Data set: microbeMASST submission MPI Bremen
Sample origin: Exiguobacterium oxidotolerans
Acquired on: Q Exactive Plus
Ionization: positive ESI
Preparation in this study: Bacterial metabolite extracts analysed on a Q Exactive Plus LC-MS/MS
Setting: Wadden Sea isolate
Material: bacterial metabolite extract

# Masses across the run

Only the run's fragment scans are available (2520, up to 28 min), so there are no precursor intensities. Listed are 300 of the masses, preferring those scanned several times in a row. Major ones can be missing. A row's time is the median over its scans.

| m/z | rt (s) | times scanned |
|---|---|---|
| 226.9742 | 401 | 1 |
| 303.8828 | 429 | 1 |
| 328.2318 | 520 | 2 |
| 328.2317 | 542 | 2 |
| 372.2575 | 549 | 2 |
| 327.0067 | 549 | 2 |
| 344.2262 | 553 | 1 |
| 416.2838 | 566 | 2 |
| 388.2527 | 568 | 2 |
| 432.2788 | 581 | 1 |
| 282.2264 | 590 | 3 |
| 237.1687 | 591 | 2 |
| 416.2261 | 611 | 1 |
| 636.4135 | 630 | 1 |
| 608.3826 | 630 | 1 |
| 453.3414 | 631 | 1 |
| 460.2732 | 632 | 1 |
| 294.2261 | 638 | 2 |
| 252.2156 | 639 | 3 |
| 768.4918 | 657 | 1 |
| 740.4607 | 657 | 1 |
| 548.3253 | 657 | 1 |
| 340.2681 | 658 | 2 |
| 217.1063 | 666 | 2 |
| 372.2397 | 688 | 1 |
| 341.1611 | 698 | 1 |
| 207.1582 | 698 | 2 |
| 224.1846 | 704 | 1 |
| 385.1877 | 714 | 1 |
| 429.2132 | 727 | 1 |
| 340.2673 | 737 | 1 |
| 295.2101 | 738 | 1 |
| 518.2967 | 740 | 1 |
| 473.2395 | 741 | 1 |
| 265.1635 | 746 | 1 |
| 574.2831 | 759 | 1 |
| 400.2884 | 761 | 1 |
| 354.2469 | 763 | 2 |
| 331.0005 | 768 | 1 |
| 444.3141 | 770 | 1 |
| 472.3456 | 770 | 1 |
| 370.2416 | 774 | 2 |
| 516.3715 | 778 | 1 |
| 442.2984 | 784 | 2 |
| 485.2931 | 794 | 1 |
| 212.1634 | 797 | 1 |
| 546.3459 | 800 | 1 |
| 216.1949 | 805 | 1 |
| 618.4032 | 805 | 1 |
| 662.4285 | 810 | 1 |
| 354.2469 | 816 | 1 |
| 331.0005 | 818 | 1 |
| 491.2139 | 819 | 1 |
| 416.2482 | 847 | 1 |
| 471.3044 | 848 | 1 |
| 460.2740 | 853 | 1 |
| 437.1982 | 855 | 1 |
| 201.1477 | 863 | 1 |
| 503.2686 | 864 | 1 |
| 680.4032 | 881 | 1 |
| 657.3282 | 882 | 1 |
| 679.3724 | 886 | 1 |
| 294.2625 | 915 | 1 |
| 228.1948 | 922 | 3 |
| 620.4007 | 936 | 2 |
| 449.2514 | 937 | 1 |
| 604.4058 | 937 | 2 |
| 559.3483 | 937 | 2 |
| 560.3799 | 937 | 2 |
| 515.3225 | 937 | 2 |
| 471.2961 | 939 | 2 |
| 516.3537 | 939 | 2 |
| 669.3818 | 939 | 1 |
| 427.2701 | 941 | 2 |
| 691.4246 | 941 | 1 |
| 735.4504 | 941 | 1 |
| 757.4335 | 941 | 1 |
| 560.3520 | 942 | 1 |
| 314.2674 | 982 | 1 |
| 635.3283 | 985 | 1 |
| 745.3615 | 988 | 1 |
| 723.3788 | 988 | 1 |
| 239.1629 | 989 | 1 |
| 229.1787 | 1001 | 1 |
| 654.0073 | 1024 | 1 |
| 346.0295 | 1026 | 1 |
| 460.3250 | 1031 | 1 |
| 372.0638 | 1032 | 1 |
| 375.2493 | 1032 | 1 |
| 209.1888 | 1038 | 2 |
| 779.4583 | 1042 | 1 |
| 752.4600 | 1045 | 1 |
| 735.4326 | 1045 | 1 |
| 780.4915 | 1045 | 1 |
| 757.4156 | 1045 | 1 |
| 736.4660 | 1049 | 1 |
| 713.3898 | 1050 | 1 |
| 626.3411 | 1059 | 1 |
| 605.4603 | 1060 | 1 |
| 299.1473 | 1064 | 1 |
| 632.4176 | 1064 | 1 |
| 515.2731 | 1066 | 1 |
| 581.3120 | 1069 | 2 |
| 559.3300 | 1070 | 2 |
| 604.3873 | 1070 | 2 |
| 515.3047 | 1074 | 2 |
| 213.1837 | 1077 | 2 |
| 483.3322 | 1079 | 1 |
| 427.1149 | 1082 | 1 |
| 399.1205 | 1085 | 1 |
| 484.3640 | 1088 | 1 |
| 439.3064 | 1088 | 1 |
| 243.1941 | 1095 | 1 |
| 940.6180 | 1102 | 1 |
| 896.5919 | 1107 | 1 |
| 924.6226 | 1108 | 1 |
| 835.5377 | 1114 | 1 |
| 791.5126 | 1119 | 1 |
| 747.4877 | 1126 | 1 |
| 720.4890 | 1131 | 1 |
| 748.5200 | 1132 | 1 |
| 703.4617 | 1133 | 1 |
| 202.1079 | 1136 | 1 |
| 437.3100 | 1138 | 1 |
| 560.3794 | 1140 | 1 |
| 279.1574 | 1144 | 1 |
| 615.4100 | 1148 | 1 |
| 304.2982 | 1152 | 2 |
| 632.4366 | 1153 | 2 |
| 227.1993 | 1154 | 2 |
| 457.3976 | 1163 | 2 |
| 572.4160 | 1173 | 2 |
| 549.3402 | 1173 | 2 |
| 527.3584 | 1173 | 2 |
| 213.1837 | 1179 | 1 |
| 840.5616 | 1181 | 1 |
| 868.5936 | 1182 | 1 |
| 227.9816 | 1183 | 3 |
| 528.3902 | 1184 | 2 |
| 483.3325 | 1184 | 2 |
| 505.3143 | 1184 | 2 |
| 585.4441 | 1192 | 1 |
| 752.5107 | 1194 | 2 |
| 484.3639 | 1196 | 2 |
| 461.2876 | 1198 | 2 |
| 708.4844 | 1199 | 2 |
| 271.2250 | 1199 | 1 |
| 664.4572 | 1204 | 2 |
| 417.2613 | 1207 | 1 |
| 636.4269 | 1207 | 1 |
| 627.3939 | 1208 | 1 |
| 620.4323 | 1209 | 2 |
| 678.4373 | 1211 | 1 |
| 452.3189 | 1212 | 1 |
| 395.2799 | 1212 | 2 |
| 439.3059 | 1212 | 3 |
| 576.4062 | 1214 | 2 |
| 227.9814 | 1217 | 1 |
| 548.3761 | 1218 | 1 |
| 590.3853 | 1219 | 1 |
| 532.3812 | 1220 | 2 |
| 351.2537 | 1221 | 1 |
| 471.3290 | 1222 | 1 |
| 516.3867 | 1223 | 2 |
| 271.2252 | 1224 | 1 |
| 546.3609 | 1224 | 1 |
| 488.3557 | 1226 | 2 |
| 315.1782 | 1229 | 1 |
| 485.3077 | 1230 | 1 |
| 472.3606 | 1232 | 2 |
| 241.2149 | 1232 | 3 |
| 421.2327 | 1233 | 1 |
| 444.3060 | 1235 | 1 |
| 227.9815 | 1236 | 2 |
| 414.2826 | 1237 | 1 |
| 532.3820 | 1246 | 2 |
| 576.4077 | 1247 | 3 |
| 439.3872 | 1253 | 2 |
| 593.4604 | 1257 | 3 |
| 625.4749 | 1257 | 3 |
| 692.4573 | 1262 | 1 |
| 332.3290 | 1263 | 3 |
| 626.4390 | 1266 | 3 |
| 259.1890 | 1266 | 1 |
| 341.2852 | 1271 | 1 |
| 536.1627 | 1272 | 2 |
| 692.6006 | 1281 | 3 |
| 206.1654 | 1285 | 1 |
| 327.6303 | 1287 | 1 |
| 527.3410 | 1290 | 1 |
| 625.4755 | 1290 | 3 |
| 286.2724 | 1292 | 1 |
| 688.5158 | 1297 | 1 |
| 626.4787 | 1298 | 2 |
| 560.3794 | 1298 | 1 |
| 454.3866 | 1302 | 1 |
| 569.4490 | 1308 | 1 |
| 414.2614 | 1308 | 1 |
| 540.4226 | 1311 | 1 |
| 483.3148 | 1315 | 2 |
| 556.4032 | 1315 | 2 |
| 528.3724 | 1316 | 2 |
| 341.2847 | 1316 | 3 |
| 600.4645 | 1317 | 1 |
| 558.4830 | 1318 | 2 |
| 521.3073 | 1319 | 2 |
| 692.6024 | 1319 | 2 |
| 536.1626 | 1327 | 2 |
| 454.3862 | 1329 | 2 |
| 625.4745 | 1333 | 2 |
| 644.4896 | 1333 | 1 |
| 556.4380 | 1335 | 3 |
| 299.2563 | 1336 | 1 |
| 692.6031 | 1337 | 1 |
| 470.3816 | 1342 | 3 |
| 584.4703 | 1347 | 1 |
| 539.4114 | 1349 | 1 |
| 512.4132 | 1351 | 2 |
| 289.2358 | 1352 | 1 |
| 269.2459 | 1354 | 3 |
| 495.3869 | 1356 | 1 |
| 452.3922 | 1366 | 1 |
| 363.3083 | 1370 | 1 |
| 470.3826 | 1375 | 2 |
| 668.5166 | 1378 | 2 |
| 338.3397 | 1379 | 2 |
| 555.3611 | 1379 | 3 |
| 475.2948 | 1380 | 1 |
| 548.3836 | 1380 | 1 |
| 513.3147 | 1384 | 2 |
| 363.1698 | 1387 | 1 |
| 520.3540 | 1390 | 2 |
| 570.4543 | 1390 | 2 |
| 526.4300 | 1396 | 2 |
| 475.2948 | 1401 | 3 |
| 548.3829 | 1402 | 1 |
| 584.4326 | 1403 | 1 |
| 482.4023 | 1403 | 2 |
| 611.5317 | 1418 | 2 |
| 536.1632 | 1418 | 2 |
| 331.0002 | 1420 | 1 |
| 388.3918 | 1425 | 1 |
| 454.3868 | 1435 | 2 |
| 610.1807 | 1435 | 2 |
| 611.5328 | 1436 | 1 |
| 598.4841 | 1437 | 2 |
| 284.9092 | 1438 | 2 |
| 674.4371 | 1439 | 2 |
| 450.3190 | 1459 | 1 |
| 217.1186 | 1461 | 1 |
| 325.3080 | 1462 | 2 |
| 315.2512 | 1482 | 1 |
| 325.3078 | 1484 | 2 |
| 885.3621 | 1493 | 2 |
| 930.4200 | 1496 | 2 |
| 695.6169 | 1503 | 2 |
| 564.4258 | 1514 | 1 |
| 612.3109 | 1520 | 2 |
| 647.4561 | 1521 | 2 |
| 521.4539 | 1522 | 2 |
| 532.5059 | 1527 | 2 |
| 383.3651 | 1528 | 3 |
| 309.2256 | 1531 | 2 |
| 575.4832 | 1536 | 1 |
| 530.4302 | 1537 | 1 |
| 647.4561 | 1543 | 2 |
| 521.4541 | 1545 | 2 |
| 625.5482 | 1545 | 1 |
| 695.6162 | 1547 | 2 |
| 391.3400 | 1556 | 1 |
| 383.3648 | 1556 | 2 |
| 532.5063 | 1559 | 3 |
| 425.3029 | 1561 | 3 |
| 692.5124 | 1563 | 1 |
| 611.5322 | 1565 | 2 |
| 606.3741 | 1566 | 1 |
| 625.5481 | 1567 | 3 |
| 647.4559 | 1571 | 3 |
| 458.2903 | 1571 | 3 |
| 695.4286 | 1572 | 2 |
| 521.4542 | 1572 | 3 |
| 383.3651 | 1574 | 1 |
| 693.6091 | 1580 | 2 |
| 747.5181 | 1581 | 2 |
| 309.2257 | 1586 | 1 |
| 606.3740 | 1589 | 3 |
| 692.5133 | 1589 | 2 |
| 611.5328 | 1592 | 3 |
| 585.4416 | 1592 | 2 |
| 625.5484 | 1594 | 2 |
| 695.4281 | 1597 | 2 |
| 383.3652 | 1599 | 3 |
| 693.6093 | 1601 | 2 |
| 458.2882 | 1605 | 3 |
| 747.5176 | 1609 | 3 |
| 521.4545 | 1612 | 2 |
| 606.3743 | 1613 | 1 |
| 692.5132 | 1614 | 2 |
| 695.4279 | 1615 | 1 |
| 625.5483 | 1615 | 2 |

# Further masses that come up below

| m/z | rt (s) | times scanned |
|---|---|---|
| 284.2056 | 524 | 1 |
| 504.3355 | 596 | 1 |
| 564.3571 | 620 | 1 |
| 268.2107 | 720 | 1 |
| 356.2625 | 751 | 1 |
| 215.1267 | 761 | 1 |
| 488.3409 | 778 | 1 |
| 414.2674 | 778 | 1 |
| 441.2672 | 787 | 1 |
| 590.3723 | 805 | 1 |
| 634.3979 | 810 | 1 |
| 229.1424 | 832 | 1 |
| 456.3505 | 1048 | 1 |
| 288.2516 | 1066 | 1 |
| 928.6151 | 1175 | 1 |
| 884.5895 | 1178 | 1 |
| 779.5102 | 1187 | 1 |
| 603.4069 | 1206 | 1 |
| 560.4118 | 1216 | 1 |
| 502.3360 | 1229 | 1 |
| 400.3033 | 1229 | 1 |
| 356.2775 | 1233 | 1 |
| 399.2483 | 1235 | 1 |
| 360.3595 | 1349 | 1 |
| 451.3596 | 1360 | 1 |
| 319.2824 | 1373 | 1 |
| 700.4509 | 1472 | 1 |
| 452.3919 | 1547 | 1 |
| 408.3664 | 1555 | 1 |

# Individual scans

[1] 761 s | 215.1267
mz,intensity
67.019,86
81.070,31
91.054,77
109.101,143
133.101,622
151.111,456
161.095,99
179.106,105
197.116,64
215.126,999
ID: Tentatively the lipid FA 11:2;O2 (C11H18O4, [M+H]+). Estimated probability 0.59.

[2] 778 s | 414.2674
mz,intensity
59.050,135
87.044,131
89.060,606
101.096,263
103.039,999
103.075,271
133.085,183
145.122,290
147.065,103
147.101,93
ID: [M+NH4]+ of C18H36O9; best candidate, uncertain: CCCCOCCOCCOCCOCCOCCOCCOCC(=O)O. Estimated probability 0.66.
Possible structures for C18H36O9 [M+NH4]+ (probability):
  CCCCOCCOCCOCCOCCOCCOCCOCC(=O)O: 66%
  CC(C)(C)OC(=O)COCCOCCOCCOCCOCCOCCO: 4%
  not listed: 30%

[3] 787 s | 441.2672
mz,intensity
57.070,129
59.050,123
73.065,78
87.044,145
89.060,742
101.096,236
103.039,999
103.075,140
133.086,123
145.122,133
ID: [M+H]+ of C20H40O10, probably CCCCOCCOCCOCCOCCOCCOCCOCCOCC(=O)O. Estimated probability 0.74. Likely class: Carboxylic acids and derivatives.
Possible structures for C20H40O10 [M+H]+ (probability):
  CCCCOCCOCCOCCOCCOCCOCCOCCOCC(=O)O: 74%
  not listed: 26%

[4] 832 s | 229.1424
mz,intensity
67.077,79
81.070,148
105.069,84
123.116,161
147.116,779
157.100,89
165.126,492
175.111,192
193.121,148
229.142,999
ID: C12H20O4, [M+H]+: FA 12:2;O2 or an isomer (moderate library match).

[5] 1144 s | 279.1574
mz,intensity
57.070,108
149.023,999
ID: Likely Dibutyl phthalate, CCCCOC(=O)c1ccccc1C(=O)OCCCC or a close isomer (C16H22O4, [M+H]+). Estimated probability 0.79. Likely class: Benzene and substituted derivatives.

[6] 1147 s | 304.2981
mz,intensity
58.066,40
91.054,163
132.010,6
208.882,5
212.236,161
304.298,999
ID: Assigned ions: 212.236 C14H30N+, 91.054 C7H7+, 58.066 C3H8N+. Likely Benzododecinium, CCCCCCCCCCCC[N+](C)(C)Cc1ccccc1 or a close isomer (C21H38N, [M]+). Estimated probability 0.84.

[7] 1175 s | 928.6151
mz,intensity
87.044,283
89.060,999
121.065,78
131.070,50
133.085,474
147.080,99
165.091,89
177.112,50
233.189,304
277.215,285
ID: Tentatively CC(C)(C)CC(C)(C)c1ccc(OCCOCCOCCOCCOCCOCCOCCOCCOCCOCCOCCOCCOCCOCCOCCOCCO)cc1 or a related isomer (C46H86O17, [M+NH4]+). Estimated probability 0.50.
Possible structures for C46H86O17 [M+NH4]+ (probability):
  CC(C)(C)CC(C)(C)c1ccc(OCCOCCOCCOCCOCCOCCOCCOCCOCCOCCOCCOCCOCCOCCOCCOCCO)cc1: 32%
  CCCCCCCCc1ccc(OCCOCCOCCOCCOCCOCCOCCOCCOCCOCCOCCOCCOCCOCCOCCOCCO)cc1: 14%
  not listed: 54%

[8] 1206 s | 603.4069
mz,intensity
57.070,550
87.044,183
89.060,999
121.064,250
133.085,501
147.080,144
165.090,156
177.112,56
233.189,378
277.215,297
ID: Fragment formulas: 133.085 C6H13O3+, 89.060 C4H9O2+, 57.070 C4H9+. [M+H]+ of C32H58O10; best candidate, uncertain: Igepal CA, CC(C)(C)CC(C)(C)c1ccc(OCCOCCOCCOCCOCCOCCOCCOCCOCCO)cc1. Estimated probability 0.58. Likely class: Benzene and substituted derivatives.
Possible structures for C32H58O10 [M+H]+ (probability):
  Igepal CA, CC(C)(C)CC(C)(C)c1ccc(OCCOCCOCCOCCOCCOCCOCCOCCOCCO)cc1: 58%
  not listed: 42%

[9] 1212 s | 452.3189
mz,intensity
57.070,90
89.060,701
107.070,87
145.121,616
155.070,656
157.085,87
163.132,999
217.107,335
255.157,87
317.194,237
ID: [M+NH4]+ of C22H42O8; best candidate, uncertain: Bis[2-(2-butoxyethoxy)ethyl] hexandioate, CCCCOCCOCCOC(=O)CCCCC(=O)OCCOCCOCCCC. Estimated probability 0.69.
Possible structures for C22H42O8 [M+NH4]+ (probability):
  Bis[2-(2-butoxyethoxy)ethyl] hexandioate, CCCCOCCOCCOC(=O)CCCCC(=O)OCCOCCOCCCC: 69%
  bis[2-(2-butoxyethoxy)ethyl] 2-propylpropanedioate, CCCCOCCOCCOC(=O)C(CCC)C(=O)OCCOCCOCCCC: 3%
  not listed: 28%

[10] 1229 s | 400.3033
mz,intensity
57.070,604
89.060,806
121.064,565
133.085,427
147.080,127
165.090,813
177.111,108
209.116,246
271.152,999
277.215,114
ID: Assigned ions: 271.152 C14H23O5+, 165.090 C10H13O2+, 57.070 C4H9+. [M+NH4]+ of C22H38O5, probably Triton X-45(n=4), CC(C)(C)CC(C)(C)c1ccc(OCCOCCOCCOCCO)cc1. Estimated probability 0.79. Likely class: Benzene and substituted derivatives.
Possible structures for C22H38O5 [M+NH4]+ (probability):
  Triton X-45(n=4), CC(C)(C)CC(C)(C)c1ccc(OCCOCCOCCOCCO)cc1: 79%
  not listed: 21%

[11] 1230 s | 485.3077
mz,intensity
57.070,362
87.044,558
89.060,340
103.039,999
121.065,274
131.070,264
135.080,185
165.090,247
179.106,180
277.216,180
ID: Peaks explained: 131.070 C6H11O3+, 121.065 C8H9O+, 103.039 C4H7O3+, 89.060 C4H9O2+, 87.044 C4H7O2+, 57.070 C4H9+. Tentatively CCCCCCCCc1ccc(OCCOCCOCCOCCOCCOCC(=O)O)cc1 or a related isomer (C26H44O8, [M+H]+). Estimated probability 0.51.

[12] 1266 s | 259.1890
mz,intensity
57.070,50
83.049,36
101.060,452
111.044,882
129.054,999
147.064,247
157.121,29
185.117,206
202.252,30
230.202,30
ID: Putatively dibutyladipate (C14H26O4, [M+H]+): CCCCOC(=O)CCCCC(=O)OCCCC. Belongs to Fatty Acyls.

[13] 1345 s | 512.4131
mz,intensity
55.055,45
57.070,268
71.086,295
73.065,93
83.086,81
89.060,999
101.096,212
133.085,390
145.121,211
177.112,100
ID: Likely Dodecylheptaglycol, CCCCCCCCCCCCOCCOCCOCCOCCOCCOCCOCCO or a close isomer (C26H54O8, [M+NH4]+). Estimated probability 0.70.

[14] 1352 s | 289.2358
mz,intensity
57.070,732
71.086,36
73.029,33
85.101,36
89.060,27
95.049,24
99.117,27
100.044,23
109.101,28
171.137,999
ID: [M+H]+ of C16H32O4; best candidate, uncertain: 2-(2-butoxyethoxy)ethyl 2-ethylhexanoate, CCCCOCCOCCOC(=O)C(CC)CCCC. Estimated probability 0.52. Likely class: Fatty Acyls.
Possible structures for C16H32O4 [M+H]+ (probability):
  2-(2-butoxyethoxy)ethyl 2-ethylhexanoate, CCCCOCCOCCOC(=O)C(CC)CCCC: 52%
  not listed: 48%

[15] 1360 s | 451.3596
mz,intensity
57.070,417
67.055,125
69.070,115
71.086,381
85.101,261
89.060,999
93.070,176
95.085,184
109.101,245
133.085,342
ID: Tentatively Hexaethylene glycol monododecyl ether, CCCCCCCCCCCCOCCOCCOCCOCCOCCOCCO or a related isomer (C24H50O7, [M+H]+). Estimated probability 0.53. Likely class: Organooxygen compounds.

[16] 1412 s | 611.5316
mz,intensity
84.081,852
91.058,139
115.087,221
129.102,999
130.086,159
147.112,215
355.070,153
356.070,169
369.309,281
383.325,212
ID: Tentatively 5-amino-2-(9-undecanoyloxyicosanoylamino)pentanoic acid, CCCCCCCCCCCC(CCCCCCCC(=O)NC(CCCN)C(=O)O)OC(=O)CCCCCCCCCC or a related isomer (C36H70N2O5, [M+H]+). Estimated probability 0.52. Likely class: Carboxylic acids and derivatives.

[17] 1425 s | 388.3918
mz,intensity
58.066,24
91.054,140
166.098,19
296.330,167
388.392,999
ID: N-Benzyldimethylstearyl ammonium, CCCCCCCCCCCCCCCCCC[N+](C)(C)Cc1ccccc1 or a close isomer (C27H50N, [M]+). Estimated probability 0.96.

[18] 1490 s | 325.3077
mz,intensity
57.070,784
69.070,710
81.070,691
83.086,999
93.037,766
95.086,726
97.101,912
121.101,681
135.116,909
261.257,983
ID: Tentatively methyl 7-hydroxyicosanoate, CCCCCCCCCCCCCC(O)CCCCCC(=O)OC or a related isomer (C21H42O3, [M+H-H2O]+). Estimated probability 0.51. Likely class: Fatty Acyls.

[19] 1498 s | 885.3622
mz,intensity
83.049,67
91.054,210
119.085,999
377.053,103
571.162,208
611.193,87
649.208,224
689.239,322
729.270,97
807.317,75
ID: [M+H]+ of C53H58O8P2; best candidate, uncertain: CC(C)(c1ccccc1)c1ccc(OP2(=O)OCC3(CO2)COP(=O)(Oc2ccc(C(C)(C)c4ccccc4)cc2C(C)(C)c2ccccc2)OC3)c(C(C)(C)c2ccccc2)c1. Estimated probability 0.58.
Possible structures for C53H58O8P2 [M+H]+ (probability):
  CC(C)(c1ccccc1)c1ccc(OP2(=O)OCC3(CO2)COP(=O)(Oc2ccc(C(C)(C)c4ccccc4)cc2C(C)(C)c2ccccc2)OC3)c(C(C)(C)c2ccccc2)c1: 58%
  not listed: 42%

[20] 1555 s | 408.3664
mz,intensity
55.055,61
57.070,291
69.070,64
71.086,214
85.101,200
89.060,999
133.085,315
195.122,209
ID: Fragment formulas: 195.122 C8H19O5+, 71.086 C5H11+, 57.070 C4H9+. Tentatively 2-[2-[2-(2-tetradecoxyethoxy)ethoxy]ethoxy]ethanol, CCCCCCCCCCCCCCOCCOCCOCCOCCO or a related isomer (C22H46O5, [M+NH4]+). Estimated probability 0.50.

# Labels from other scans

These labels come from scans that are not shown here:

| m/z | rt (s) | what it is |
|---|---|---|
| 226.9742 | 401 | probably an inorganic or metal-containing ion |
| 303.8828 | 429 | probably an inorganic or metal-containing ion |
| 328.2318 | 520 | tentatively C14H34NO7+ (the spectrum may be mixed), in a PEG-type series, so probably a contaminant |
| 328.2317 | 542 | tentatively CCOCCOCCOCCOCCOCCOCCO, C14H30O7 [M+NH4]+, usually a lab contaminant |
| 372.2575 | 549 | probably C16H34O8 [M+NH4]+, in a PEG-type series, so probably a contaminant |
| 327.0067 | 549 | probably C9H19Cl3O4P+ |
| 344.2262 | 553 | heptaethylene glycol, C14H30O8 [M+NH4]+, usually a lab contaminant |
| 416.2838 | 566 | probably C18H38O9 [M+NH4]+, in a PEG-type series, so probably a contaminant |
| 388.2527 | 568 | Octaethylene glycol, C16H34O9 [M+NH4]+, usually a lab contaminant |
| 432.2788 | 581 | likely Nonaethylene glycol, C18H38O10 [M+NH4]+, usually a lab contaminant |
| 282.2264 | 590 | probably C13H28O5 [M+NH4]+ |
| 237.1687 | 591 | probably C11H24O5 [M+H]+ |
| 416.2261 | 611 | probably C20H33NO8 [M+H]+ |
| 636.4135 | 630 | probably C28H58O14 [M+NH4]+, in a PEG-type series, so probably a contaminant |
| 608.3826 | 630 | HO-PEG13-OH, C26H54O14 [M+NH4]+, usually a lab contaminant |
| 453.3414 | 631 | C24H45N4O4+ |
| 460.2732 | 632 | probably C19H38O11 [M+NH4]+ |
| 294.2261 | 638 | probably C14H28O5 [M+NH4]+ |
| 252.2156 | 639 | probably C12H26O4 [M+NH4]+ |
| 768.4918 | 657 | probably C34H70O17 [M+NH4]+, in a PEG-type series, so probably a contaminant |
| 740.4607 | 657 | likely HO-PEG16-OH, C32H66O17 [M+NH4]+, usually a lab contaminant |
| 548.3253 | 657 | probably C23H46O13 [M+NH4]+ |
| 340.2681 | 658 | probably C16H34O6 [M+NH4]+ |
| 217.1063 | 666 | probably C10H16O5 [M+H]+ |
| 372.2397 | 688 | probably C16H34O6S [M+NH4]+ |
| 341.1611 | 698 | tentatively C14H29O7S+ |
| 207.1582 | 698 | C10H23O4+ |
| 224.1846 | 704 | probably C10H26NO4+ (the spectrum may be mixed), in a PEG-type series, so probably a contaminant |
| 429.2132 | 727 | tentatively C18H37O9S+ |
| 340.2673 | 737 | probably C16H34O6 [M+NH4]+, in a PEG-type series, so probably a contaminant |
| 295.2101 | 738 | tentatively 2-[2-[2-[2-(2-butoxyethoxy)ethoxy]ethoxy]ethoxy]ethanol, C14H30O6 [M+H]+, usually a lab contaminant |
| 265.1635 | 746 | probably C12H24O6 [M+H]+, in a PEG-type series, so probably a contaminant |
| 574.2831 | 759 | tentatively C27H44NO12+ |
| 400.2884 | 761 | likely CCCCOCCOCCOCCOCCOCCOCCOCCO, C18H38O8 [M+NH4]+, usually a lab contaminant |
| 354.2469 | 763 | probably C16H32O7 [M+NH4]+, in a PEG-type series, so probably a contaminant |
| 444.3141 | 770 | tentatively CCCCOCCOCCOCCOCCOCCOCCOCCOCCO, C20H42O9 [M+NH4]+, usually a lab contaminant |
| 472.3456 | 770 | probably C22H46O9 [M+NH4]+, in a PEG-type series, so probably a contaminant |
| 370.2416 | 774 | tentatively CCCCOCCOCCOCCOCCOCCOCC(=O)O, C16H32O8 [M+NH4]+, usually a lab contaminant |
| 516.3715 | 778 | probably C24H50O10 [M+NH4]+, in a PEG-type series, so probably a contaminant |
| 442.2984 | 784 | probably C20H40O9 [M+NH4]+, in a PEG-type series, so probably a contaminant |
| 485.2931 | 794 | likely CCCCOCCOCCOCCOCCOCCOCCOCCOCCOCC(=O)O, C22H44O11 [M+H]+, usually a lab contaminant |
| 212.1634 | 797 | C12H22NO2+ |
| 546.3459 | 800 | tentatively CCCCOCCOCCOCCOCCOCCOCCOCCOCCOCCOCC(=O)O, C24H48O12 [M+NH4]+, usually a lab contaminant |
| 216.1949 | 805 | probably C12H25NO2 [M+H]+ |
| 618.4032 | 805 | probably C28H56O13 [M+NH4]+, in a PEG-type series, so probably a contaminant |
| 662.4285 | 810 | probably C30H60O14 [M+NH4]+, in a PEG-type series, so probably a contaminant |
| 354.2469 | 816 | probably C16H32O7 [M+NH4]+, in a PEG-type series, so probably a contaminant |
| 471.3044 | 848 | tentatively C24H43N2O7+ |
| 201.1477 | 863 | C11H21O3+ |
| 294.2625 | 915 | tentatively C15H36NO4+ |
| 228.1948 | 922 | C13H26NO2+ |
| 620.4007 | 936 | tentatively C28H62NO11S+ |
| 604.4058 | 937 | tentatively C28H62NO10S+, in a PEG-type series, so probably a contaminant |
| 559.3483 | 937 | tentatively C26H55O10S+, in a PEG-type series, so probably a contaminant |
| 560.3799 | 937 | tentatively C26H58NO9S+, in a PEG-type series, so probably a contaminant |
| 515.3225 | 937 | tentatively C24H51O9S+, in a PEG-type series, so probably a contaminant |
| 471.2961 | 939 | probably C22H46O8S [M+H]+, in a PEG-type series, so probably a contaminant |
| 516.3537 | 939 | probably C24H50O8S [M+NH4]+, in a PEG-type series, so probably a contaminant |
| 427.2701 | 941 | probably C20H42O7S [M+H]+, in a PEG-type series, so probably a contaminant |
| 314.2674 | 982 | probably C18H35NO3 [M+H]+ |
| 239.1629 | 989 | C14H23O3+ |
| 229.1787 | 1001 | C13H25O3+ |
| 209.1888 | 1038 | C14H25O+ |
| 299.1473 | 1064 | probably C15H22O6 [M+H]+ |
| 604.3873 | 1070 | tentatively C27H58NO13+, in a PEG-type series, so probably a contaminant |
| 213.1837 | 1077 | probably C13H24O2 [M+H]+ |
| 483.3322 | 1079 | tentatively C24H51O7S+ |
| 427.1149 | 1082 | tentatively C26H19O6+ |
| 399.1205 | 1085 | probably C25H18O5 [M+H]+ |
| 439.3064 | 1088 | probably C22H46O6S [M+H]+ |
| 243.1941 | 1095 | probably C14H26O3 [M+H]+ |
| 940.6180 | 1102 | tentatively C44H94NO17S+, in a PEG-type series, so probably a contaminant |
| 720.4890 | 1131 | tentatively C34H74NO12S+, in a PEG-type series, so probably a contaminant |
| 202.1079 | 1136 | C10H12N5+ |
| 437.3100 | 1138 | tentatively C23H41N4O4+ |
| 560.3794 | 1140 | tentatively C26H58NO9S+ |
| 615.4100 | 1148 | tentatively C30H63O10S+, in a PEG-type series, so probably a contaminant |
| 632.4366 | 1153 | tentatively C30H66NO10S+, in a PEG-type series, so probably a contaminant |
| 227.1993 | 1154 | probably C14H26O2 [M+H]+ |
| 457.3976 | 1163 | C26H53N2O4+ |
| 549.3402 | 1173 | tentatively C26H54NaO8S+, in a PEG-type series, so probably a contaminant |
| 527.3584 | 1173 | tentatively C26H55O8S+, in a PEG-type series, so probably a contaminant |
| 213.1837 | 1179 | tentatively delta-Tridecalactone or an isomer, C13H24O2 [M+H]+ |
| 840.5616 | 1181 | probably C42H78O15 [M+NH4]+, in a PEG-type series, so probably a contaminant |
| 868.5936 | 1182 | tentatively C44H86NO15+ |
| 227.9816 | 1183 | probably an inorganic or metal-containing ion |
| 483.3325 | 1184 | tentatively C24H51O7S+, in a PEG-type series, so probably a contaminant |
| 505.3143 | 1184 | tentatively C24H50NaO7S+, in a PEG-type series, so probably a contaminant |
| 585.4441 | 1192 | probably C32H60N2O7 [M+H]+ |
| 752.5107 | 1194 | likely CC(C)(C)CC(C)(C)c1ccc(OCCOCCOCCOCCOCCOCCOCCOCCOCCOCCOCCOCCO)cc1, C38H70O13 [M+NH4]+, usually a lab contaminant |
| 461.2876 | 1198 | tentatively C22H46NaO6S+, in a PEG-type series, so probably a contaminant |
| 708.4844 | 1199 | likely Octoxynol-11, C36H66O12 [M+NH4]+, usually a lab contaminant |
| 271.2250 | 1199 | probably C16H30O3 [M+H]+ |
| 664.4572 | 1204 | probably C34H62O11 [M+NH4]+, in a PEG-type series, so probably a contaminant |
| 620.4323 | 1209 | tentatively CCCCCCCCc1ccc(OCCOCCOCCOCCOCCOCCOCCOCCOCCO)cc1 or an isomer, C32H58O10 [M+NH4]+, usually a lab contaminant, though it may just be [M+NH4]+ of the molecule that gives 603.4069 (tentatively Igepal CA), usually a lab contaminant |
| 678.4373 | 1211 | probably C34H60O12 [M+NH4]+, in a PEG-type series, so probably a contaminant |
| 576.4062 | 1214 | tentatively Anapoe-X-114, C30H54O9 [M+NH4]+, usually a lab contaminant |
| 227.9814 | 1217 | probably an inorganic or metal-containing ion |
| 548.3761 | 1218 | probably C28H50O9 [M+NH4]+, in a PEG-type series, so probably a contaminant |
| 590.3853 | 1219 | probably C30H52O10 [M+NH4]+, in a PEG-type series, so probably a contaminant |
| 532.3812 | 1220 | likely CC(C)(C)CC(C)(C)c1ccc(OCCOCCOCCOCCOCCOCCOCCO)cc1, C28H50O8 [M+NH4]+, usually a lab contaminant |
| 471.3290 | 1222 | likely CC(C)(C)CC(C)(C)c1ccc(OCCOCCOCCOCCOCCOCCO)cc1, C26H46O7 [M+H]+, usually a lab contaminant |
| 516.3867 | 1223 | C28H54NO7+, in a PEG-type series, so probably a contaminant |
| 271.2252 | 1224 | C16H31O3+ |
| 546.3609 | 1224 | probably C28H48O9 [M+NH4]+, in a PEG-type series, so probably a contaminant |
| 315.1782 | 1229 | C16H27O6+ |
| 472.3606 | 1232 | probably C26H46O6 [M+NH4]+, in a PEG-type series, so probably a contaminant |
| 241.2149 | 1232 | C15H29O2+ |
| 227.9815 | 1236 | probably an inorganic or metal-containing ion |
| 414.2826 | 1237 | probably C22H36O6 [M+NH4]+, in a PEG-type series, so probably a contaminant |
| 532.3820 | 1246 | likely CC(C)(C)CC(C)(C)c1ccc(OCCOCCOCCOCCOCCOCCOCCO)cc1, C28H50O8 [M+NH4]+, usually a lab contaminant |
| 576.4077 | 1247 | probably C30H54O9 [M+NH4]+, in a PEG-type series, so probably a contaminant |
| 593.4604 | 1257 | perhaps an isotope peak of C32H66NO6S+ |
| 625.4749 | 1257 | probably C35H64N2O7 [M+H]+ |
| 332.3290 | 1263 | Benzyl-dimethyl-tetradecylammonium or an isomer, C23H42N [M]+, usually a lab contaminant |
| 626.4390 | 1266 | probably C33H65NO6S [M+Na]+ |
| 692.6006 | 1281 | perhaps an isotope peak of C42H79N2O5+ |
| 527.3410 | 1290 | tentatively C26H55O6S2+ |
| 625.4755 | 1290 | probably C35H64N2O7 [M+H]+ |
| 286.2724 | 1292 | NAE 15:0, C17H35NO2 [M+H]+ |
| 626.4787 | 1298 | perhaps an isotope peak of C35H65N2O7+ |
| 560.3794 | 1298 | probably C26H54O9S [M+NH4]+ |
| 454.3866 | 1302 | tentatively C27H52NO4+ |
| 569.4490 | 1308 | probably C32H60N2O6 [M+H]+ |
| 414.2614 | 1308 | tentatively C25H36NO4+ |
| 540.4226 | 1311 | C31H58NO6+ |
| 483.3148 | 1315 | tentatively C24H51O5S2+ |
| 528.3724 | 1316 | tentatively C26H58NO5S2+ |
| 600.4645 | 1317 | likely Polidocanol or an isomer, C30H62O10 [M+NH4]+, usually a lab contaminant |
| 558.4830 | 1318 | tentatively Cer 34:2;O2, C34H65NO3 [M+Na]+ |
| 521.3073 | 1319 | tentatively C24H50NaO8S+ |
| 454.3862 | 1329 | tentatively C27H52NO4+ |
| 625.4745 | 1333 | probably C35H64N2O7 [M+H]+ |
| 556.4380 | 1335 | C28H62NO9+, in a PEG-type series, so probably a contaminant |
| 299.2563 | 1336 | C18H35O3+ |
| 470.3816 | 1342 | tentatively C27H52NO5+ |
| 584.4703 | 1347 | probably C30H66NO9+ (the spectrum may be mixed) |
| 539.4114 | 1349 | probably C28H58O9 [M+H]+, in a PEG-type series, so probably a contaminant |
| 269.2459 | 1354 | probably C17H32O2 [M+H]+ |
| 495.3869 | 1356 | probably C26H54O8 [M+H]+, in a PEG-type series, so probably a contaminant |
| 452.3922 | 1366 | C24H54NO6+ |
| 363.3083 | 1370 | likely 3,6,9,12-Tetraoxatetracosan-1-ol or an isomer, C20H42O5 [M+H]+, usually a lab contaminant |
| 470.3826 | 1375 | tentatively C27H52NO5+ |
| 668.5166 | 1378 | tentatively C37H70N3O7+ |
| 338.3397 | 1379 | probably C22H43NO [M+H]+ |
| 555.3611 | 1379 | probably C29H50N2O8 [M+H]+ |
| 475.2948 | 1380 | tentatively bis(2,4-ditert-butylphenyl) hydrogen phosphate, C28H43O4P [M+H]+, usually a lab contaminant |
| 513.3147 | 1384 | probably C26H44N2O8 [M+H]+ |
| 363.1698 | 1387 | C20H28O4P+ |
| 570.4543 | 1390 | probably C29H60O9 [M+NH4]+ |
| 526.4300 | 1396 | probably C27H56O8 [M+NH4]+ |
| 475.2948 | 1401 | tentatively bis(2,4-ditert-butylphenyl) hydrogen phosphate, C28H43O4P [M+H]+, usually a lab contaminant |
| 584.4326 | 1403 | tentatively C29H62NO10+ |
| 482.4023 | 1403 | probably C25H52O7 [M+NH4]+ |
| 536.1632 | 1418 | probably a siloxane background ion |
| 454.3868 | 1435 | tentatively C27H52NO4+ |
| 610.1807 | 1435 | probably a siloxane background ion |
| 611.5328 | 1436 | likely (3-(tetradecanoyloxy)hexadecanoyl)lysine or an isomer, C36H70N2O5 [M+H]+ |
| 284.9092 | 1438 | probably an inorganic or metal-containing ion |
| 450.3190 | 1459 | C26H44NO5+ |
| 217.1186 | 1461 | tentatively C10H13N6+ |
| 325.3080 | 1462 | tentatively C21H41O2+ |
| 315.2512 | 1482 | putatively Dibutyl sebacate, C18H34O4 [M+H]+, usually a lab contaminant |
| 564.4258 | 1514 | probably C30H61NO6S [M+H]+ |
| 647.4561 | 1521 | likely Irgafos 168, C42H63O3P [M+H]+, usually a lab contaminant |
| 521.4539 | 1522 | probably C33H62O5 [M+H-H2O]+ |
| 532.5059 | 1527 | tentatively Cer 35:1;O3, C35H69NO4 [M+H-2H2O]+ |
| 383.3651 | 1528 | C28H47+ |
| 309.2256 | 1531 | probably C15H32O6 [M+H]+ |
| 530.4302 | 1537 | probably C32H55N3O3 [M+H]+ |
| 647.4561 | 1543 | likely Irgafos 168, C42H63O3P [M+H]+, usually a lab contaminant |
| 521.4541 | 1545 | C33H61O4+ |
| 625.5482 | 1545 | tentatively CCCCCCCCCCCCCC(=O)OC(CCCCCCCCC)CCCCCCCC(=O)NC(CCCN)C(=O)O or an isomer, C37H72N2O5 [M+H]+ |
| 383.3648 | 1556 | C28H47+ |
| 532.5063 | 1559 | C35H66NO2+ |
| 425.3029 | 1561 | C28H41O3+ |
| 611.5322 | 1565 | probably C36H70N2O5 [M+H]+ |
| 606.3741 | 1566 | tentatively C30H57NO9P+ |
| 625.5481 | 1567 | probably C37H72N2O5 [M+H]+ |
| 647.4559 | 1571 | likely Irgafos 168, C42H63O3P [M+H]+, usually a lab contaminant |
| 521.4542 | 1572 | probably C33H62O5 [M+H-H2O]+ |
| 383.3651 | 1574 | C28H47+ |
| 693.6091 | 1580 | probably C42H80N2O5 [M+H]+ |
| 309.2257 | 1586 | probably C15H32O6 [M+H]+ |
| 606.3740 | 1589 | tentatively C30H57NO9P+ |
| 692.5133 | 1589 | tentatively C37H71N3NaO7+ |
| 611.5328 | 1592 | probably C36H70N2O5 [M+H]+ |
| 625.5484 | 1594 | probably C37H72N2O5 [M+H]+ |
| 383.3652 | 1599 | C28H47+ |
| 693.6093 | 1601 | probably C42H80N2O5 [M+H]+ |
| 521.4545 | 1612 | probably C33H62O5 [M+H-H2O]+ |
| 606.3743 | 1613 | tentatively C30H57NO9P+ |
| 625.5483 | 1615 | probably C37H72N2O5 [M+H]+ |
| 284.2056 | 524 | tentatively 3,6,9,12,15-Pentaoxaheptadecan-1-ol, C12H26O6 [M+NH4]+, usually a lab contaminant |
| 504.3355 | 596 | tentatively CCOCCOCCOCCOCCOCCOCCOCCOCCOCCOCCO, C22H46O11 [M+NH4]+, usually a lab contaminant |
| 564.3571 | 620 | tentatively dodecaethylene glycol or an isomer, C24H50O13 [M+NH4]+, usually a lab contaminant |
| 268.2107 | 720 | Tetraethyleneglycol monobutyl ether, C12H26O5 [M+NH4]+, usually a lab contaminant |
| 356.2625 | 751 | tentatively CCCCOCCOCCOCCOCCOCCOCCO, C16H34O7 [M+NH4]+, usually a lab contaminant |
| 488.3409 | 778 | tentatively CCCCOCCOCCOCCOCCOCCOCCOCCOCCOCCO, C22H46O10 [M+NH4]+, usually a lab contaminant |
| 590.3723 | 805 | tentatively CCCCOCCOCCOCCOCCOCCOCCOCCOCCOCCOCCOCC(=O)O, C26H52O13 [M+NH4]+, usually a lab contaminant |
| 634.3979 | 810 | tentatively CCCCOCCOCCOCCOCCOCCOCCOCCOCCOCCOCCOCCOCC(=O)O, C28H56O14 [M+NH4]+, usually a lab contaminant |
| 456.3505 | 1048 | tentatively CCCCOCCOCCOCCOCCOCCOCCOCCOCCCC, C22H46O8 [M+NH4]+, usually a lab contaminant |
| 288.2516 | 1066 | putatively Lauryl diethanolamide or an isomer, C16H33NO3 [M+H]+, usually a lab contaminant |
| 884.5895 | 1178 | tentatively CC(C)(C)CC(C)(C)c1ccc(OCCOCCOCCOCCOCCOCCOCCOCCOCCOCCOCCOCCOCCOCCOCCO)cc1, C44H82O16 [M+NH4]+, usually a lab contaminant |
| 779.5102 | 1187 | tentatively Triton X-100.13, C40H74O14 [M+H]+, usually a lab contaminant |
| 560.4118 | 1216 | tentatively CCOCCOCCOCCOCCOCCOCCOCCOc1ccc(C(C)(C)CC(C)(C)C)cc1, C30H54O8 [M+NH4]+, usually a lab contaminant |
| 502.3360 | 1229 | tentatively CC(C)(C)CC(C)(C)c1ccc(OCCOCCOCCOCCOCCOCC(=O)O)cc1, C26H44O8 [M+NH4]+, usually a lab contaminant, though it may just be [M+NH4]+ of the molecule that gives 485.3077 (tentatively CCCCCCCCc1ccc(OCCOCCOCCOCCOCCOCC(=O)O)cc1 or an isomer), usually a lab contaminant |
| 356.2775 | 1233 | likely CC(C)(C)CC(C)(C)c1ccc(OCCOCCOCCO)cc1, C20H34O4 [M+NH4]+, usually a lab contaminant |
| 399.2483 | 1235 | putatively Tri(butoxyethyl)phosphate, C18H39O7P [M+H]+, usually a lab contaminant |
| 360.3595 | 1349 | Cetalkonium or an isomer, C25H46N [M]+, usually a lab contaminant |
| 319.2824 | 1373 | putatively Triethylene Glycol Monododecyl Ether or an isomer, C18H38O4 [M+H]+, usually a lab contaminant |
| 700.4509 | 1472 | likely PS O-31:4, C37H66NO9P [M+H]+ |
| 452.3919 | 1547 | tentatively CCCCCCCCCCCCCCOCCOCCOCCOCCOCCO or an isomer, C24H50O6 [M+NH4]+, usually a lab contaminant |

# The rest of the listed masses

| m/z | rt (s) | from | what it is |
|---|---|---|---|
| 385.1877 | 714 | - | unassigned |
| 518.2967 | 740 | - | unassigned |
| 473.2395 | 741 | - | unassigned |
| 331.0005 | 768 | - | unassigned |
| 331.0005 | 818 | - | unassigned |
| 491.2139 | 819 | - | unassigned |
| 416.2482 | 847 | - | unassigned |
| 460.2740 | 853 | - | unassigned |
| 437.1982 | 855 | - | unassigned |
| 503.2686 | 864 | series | likely an ethoxylated polymer, in a series with steps of C2H4O |
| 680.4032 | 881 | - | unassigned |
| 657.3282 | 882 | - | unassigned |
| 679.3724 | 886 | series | likely an ethoxylated polymer, in a series with steps of C2H4O |
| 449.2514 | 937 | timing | probably [M+Na]+ of the molecule that gives 427.2701 (C20H42O7S), in a PEG-type series, so probably a contaminant |
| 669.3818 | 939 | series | likely an ethoxylated polymer, in a series with steps of C2H4O |
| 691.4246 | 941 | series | likely an ethoxylated polymer, in a series with steps of C2H4O |
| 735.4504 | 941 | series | likely an ethoxylated polymer, in a series with steps of C2H4O |
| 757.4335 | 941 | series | likely an ethoxylated polymer, in a series with steps of C2H4O |
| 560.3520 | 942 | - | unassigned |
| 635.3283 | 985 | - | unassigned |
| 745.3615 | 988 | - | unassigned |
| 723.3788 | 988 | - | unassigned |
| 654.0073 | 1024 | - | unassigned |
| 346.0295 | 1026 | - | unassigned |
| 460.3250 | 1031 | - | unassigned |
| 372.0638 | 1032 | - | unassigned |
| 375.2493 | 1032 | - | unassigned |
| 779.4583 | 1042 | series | likely an ethoxylated polymer, in a series with steps of C2H4O |
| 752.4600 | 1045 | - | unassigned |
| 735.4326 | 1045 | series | likely an ethoxylated polymer, in a series with steps of C2H4O |
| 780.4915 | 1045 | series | likely an ethoxylated polymer, in a series with steps of C2H4O |
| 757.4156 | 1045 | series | likely an ethoxylated polymer, in a series with steps of C2H4O |
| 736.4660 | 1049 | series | likely an ethoxylated polymer, in a series with steps of C2H4O |
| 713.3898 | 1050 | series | likely an ethoxylated polymer, in a series with steps of C2H4O |
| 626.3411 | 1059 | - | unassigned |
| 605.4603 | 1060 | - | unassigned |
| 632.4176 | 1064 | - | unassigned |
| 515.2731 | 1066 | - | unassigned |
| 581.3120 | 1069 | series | likely an ethoxylated polymer, in a series with steps of C2H4O |
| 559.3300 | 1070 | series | likely an ethoxylated polymer, in a series with steps of C2H4O |
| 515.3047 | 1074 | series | likely an ethoxylated polymer, in a series with steps of C2H4O |
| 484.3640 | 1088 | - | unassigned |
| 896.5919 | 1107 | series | likely an ethoxylated polymer, in a series with steps of C2H4O |
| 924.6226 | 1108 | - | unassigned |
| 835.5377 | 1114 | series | likely an ethoxylated polymer, in a series with steps of C2H4O |
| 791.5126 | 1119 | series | likely an ethoxylated polymer, in a series with steps of C2H4O |
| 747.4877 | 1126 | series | likely an ethoxylated polymer, in a series with steps of C2H4O |
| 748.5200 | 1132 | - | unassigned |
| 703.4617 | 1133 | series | likely an ethoxylated polymer, in a series with steps of C2H4O |
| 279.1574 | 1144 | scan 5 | likely Dibutyl phthalate or an isomer, C16H22O4 [M+H]+, usually a lab contaminant |
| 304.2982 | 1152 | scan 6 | likely Benzododecinium or an isomer, C21H38N [M]+, usually a lab contaminant |
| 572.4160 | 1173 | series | likely an ethoxylated polymer, in a series with steps of C2H4O |
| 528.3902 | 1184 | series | likely an ethoxylated polymer, in a series with steps of C2H4O |
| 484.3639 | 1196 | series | likely an ethoxylated polymer, in a series with steps of C2H4O |
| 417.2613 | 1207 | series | likely an ethoxylated polymer, in a series with steps of C2H4O |
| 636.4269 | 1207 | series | likely an ethoxylated polymer, in a series with steps of C2H4O |
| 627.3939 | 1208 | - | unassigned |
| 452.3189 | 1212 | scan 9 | tentatively Bis[2-(2-butoxyethoxy)ethyl] hexandioate, C22H42O8 [M+NH4]+, usually a lab contaminant |
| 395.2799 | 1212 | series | likely an ethoxylated polymer, in a series with steps of C2H4O |
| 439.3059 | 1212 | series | likely an ethoxylated polymer, in a series with steps of C2H4O |
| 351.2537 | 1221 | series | likely an ethoxylated polymer, in a series with steps of C2H4O |
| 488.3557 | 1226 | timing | probably [M+NH4]+ of the molecule that gives 471.3290 (C26H46O7), usually a lab contaminant |
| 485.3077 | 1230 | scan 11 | tentatively CCCCCCCCc1ccc(OCCOCCOCCOCCOCCOCC(=O)O)cc1 or an isomer, C26H44O8 [M+H]+, usually a lab contaminant |
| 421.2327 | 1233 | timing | probably [M+K]+ of the molecule that gives 400.3033 (likely Triton X-45(n=4)), usually a lab contaminant |
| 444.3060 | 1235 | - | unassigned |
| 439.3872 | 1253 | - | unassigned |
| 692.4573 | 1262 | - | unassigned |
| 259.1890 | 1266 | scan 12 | putatively dibutyladipate, C14H26O4 [M+H]+, usually a lab contaminant |
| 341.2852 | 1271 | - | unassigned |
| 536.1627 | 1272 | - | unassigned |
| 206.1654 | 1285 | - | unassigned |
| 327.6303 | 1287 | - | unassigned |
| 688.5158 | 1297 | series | likely an ethoxylated polymer, in a series with steps of C2H4O |
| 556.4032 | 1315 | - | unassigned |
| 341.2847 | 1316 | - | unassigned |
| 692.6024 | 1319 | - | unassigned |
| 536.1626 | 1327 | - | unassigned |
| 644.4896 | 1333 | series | likely an ethoxylated polymer, in a series with steps of C2H4O |
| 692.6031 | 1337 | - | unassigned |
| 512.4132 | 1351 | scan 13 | likely Dodecylheptaglycol or an isomer, C26H54O8 [M+NH4]+, usually a lab contaminant |
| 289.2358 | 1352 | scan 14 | tentatively 2-(2-butoxyethoxy)ethyl 2-ethylhexanoate, C16H32O4 [M+H]+, usually a lab contaminant |
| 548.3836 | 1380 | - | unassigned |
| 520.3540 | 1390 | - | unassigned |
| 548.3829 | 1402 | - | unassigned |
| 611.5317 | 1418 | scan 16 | tentatively 5-amino-2-(9-undecanoyloxyicosanoylamino)pentanoic acid or an isomer, C36H70N2O5 [M+H]+ |
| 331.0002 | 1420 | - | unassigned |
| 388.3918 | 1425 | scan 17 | N-Benzyldimethylstearyl ammonium or an isomer, C27H50N [M]+, usually a lab contaminant |
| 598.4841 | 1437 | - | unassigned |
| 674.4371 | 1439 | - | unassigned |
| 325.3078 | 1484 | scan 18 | tentatively methyl 7-hydroxyicosanoate or an isomer, C21H42O3 [M+H-H2O]+ |
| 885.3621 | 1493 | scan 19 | tentatively CC(C)(c1ccccc1)c1ccc(OP2(=O)OCC3(CO2)COP(=O)(Oc2ccc(C(C)(C)c4ccccc4)cc2C(C)(C)c2ccccc2)OC3)c(C(C)(C)c2ccccc2)c1, C53H58O8P2 [M+H]+, usually a lab contaminant |
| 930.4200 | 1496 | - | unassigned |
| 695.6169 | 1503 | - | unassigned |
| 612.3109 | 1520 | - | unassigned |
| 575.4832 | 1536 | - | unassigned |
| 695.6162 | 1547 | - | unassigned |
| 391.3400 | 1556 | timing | probably [M+H]+ of the molecule that gives 408.3664 (C22H46O5), usually a lab contaminant |
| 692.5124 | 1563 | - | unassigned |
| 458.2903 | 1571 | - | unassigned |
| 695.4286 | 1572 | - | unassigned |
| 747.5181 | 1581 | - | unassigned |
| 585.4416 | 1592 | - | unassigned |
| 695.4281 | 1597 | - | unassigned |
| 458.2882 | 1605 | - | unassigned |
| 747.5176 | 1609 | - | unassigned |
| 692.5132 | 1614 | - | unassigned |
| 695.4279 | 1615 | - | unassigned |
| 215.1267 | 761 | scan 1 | tentatively FA 11:2;O2, C11H18O4 [M+H]+ |
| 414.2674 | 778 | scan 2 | tentatively CCCCOCCOCCOCCOCCOCCOCCOCC(=O)O, C18H36O9 [M+NH4]+, usually a lab contaminant |
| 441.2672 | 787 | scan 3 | likely CCCCOCCOCCOCCOCCOCCOCCOCCOCC(=O)O, C20H40O10 [M+H]+, usually a lab contaminant |
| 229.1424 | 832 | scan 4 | tentatively FA 12:2;O2 or an isomer, C12H20O4 [M+H]+ |
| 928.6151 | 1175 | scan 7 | tentatively CC(C)(C)CC(C)(C)c1ccc(OCCOCCOCCOCCOCCOCCOCCOCCOCCOCCOCCOCCOCCOCCOCCOCCO)cc1 or an isomer, C46H86O17 [M+NH4]+, usually a lab contaminant |
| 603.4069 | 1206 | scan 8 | tentatively Igepal CA, C32H58O10 [M+H]+, usually a lab contaminant |
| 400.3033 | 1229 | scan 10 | likely Triton X-45(n=4), C22H38O5 [M+NH4]+, usually a lab contaminant |
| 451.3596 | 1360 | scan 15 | tentatively Hexaethylene glycol monododecyl ether or an isomer, C24H50O7 [M+H]+, usually a lab contaminant |
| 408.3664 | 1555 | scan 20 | tentatively 2-[2-[2-(2-tetradecoxyethoxy)ethoxy]ethoxy]ethanol or an isomer, C22H46O5 [M+NH4]+, usually a lab contaminant |

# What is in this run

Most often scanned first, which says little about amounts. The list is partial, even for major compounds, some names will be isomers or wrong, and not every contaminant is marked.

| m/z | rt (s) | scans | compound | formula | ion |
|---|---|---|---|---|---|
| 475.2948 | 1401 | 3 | tentatively bis(2,4-ditert-butylphenyl) hydrogen phosphate, usually a lab contaminant | C28H43O4P | [M+H]+ |
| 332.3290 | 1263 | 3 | Benzyl-dimethyl-tetradecylammonium or an isomer, usually a lab contaminant | C23H42N | [M]+ |
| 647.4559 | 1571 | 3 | likely Irgafos 168, usually a lab contaminant | C42H63O3P | [M+H]+ |
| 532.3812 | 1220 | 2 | likely CC(C)(C)CC(C)(C)c1ccc(OCCOCCOCCOCCOCCOCCOCCO)cc1, usually a lab contaminant | C28H50O8 | [M+NH4]+ |
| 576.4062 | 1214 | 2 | tentatively Anapoe-X-114, usually a lab contaminant | C30H54O9 | [M+NH4]+ |
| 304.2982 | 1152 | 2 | likely Benzododecinium or an isomer, usually a lab contaminant | C21H38N | [M]+ |
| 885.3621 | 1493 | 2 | tentatively CC(C)(c1ccccc1)c1ccc(OP2(=O)OCC3(CO2)COP(=O)(Oc2ccc(C(C)(C)c4ccccc4)cc2C(C)(C)c2ccccc2)OC3)c(C(C)(C)c2ccccc2)c1, usually a lab contaminant | C53H58O8P2 | [M+H]+ |
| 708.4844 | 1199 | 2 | likely Octoxynol-11, usually a lab contaminant | C36H66O12 | [M+NH4]+ |
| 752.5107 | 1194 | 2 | likely CC(C)(C)CC(C)(C)c1ccc(OCCOCCOCCOCCOCCOCCOCCOCCOCCOCCOCCOCCO)cc1, usually a lab contaminant | C38H70O13 | [M+NH4]+ |
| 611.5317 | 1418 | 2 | tentatively 5-amino-2-(9-undecanoyloxyicosanoylamino)pentanoic acid or an isomer | C36H70N2O5 | [M+H]+ |
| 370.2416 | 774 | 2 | tentatively CCCCOCCOCCOCCOCCOCCOCC(=O)O, usually a lab contaminant | C16H32O8 | [M+NH4]+ |
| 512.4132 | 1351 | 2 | likely Dodecylheptaglycol or an isomer, usually a lab contaminant | C26H54O8 | [M+NH4]+ |
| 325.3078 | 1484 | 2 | tentatively methyl 7-hydroxyicosanoate or an isomer | C21H42O3 | [M+H-H2O]+ |
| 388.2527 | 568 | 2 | Octaethylene glycol, usually a lab contaminant | C16H34O9 | [M+NH4]+ |
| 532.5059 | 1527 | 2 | tentatively Cer 35:1;O3 | C35H69NO4 | [M+H-2H2O]+ |
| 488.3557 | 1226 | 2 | likely CC(C)(C)CC(C)(C)c1ccc(OCCOCCOCCOCCOCCOCCO)cc1, usually a lab contaminant | C26H46O7 | probably [M+NH4]+ |
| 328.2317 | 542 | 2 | tentatively CCOCCOCCOCCOCCOCCOCCO, usually a lab contaminant | C14H30O7 | [M+NH4]+ |
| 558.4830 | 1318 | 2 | tentatively Cer 34:2;O2 | C34H65NO3 | [M+Na]+ |
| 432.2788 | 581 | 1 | likely Nonaethylene glycol, usually a lab contaminant | C18H38O10 | [M+NH4]+ |
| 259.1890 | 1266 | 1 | putatively dibutyladipate, usually a lab contaminant | C14H26O4 | [M+H]+ |
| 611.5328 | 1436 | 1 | likely (3-(tetradecanoyloxy)hexadecanoyl)lysine or an isomer | C36H70N2O5 | [M+H]+ |
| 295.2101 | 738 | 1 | tentatively 2-[2-[2-[2-(2-butoxyethoxy)ethoxy]ethoxy]ethoxy]ethanol, usually a lab contaminant | C14H30O6 | [M+H]+ |
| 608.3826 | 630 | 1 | HO-PEG13-OH, usually a lab contaminant | C26H54O14 | [M+NH4]+ |
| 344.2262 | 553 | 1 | heptaethylene glycol, usually a lab contaminant | C14H30O8 | [M+NH4]+ |
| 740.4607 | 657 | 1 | likely HO-PEG16-OH, usually a lab contaminant | C32H66O17 | [M+NH4]+ |
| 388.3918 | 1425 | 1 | N-Benzyldimethylstearyl ammonium or an isomer, usually a lab contaminant | C27H50N | [M]+ |
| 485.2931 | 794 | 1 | likely CCCCOCCOCCOCCOCCOCCOCCOCCOCCOCC(=O)O, usually a lab contaminant | C22H44O11 | [M+H]+ |
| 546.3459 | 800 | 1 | tentatively CCCCOCCOCCOCCOCCOCCOCCOCCOCCOCCOCC(=O)O, usually a lab contaminant | C24H48O12 | [M+NH4]+ |
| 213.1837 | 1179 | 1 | tentatively delta-Tridecalactone or an isomer | C13H24O2 | [M+H]+ |
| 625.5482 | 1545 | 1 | tentatively CCCCCCCCCCCCCC(=O)OC(CCCCCCCCC)CCCCCCCC(=O)NC(CCCN)C(=O)O or an isomer | C37H72N2O5 | [M+H]+ |
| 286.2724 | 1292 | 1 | NAE 15:0 | C17H35NO2 | [M+H]+ |
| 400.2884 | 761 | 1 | likely CCCCOCCOCCOCCOCCOCCOCCOCCO, usually a lab contaminant | C18H38O8 | [M+NH4]+ |
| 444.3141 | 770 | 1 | tentatively CCCCOCCOCCOCCOCCOCCOCCOCCOCCO, usually a lab contaminant | C20H42O9 | [M+NH4]+ |
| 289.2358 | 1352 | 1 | tentatively 2-(2-butoxyethoxy)ethyl 2-ethylhexanoate, usually a lab contaminant | C16H32O4 | [M+H]+ |
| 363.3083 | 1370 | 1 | likely 3,6,9,12-Tetraoxatetracosan-1-ol or an isomer, usually a lab contaminant | C20H42O5 | [M+H]+ |
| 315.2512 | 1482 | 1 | putatively Dibutyl sebacate, usually a lab contaminant | C18H34O4 | [M+H]+ |
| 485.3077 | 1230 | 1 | tentatively CCCCCCCCc1ccc(OCCOCCOCCOCCOCCOCC(=O)O)cc1 or an isomer, usually a lab contaminant | C26H44O8 | [M+H]+ |
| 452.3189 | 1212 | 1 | tentatively Bis[2-(2-butoxyethoxy)ethyl] hexandioate, usually a lab contaminant | C22H42O8 | [M+NH4]+ |
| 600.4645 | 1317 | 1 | likely Polidocanol or an isomer, usually a lab contaminant | C30H62O10 | [M+NH4]+ |
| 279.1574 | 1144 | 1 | likely Dibutyl phthalate or an isomer, usually a lab contaminant | C16H22O4 | [M+H]+ |
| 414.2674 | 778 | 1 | tentatively CCCCOCCOCCOCCOCCOCCOCCOCC(=O)O, usually a lab contaminant | C18H36O9 | [M+NH4]+ |
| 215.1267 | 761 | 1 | tentatively FA 11:2;O2 | C11H18O4 | [M+H]+ |
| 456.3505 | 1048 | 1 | tentatively CCCCOCCOCCOCCOCCOCCOCCOCCOCCCC, usually a lab contaminant | C22H46O8 | [M+NH4]+ |
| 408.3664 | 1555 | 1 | tentatively 2-[2-[2-(2-tetradecoxyethoxy)ethoxy]ethoxy]ethanol or an isomer, usually a lab contaminant | C22H46O5 | [M+NH4]+ |
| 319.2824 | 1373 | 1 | putatively Triethylene Glycol Monododecyl Ether or an isomer, usually a lab contaminant | C18H38O4 | [M+H]+ |
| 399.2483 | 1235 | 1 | putatively Tri(butoxyethyl)phosphate, usually a lab contaminant | C18H39O7P | [M+H]+ |
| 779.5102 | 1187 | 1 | tentatively Triton X-100.13, usually a lab contaminant | C40H74O14 | [M+H]+ |
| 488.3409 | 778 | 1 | tentatively CCCCOCCOCCOCCOCCOCCOCCOCCOCCOCCO, usually a lab contaminant | C22H46O10 | [M+NH4]+ |
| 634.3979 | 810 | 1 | tentatively CCCCOCCOCCOCCOCCOCCOCCOCCOCCOCCOCCOCCOCC(=O)O, usually a lab contaminant | C28H56O14 | [M+NH4]+ |
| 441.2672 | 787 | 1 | likely CCCCOCCOCCOCCOCCOCCOCCOCCOCC(=O)O, usually a lab contaminant | C20H40O10 | [M+H]+ |
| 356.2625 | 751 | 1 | tentatively CCCCOCCOCCOCCOCCOCCOCCO, usually a lab contaminant | C16H34O7 | [M+NH4]+ |
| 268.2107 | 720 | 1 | Tetraethyleneglycol monobutyl ether, usually a lab contaminant | C12H26O5 | [M+NH4]+ |
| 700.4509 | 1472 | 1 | likely PS O-31:4 | C37H66NO9P | [M+H]+ |
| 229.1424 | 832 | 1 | tentatively FA 12:2;O2 or an isomer | C12H20O4 | [M+H]+ |
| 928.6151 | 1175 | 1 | tentatively CC(C)(C)CC(C)(C)c1ccc(OCCOCCOCCOCCOCCOCCOCCOCCOCCOCCOCCOCCOCCOCCOCCOCCO)cc1 or an isomer, usually a lab contaminant | C46H86O17 | [M+NH4]+ |
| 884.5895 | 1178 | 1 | tentatively CC(C)(C)CC(C)(C)c1ccc(OCCOCCOCCOCCOCCOCCOCCOCCOCCOCCOCCOCCOCCOCCOCCO)cc1, usually a lab contaminant | C44H82O16 | [M+NH4]+ |
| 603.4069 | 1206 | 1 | tentatively Igepal CA, usually a lab contaminant | C32H58O10 | [M+H]+ |
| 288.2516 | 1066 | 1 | putatively Lauryl diethanolamide or an isomer, usually a lab contaminant | C16H33NO3 | [M+H]+ |
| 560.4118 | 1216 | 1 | tentatively CCOCCOCCOCCOCCOCCOCCOCCOc1ccc(C(C)(C)CC(C)(C)C)cc1, usually a lab contaminant | C30H54O8 | [M+NH4]+ |
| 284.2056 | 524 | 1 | tentatively 3,6,9,12,15-Pentaoxaheptadecan-1-ol, usually a lab contaminant | C12H26O6 | [M+NH4]+ |
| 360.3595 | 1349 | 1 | Cetalkonium or an isomer, usually a lab contaminant | C25H46N | [M]+ |
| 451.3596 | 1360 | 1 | tentatively Hexaethylene glycol monododecyl ether or an isomer, usually a lab contaminant | C24H50O7 | [M+H]+ |
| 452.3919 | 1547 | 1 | tentatively CCCCCCCCCCCCCCOCCOCCOCCOCCOCCO or an isomer, usually a lab contaminant | C24H50O6 | [M+NH4]+ |
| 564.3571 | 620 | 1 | tentatively dodecaethylene glycol or an isomer, usually a lab contaminant | C24H50O13 | [M+NH4]+ |
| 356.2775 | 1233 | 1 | likely CC(C)(C)CC(C)(C)c1ccc(OCCOCCOCCO)cc1, usually a lab contaminant | C20H34O4 | [M+NH4]+ |
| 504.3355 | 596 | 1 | tentatively CCOCCOCCOCCOCCOCCOCCOCCOCCOCCOCCO, usually a lab contaminant | C22H46O11 | [M+NH4]+ |
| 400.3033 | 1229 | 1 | likely Triton X-45(n=4), usually a lab contaminant | C22H38O5 | [M+NH4]+ |
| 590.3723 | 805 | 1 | tentatively CCCCOCCOCCOCCOCCOCCOCCOCCOCCOCCOCCOCC(=O)O, usually a lab contaminant | C26H52O13 | [M+NH4]+ |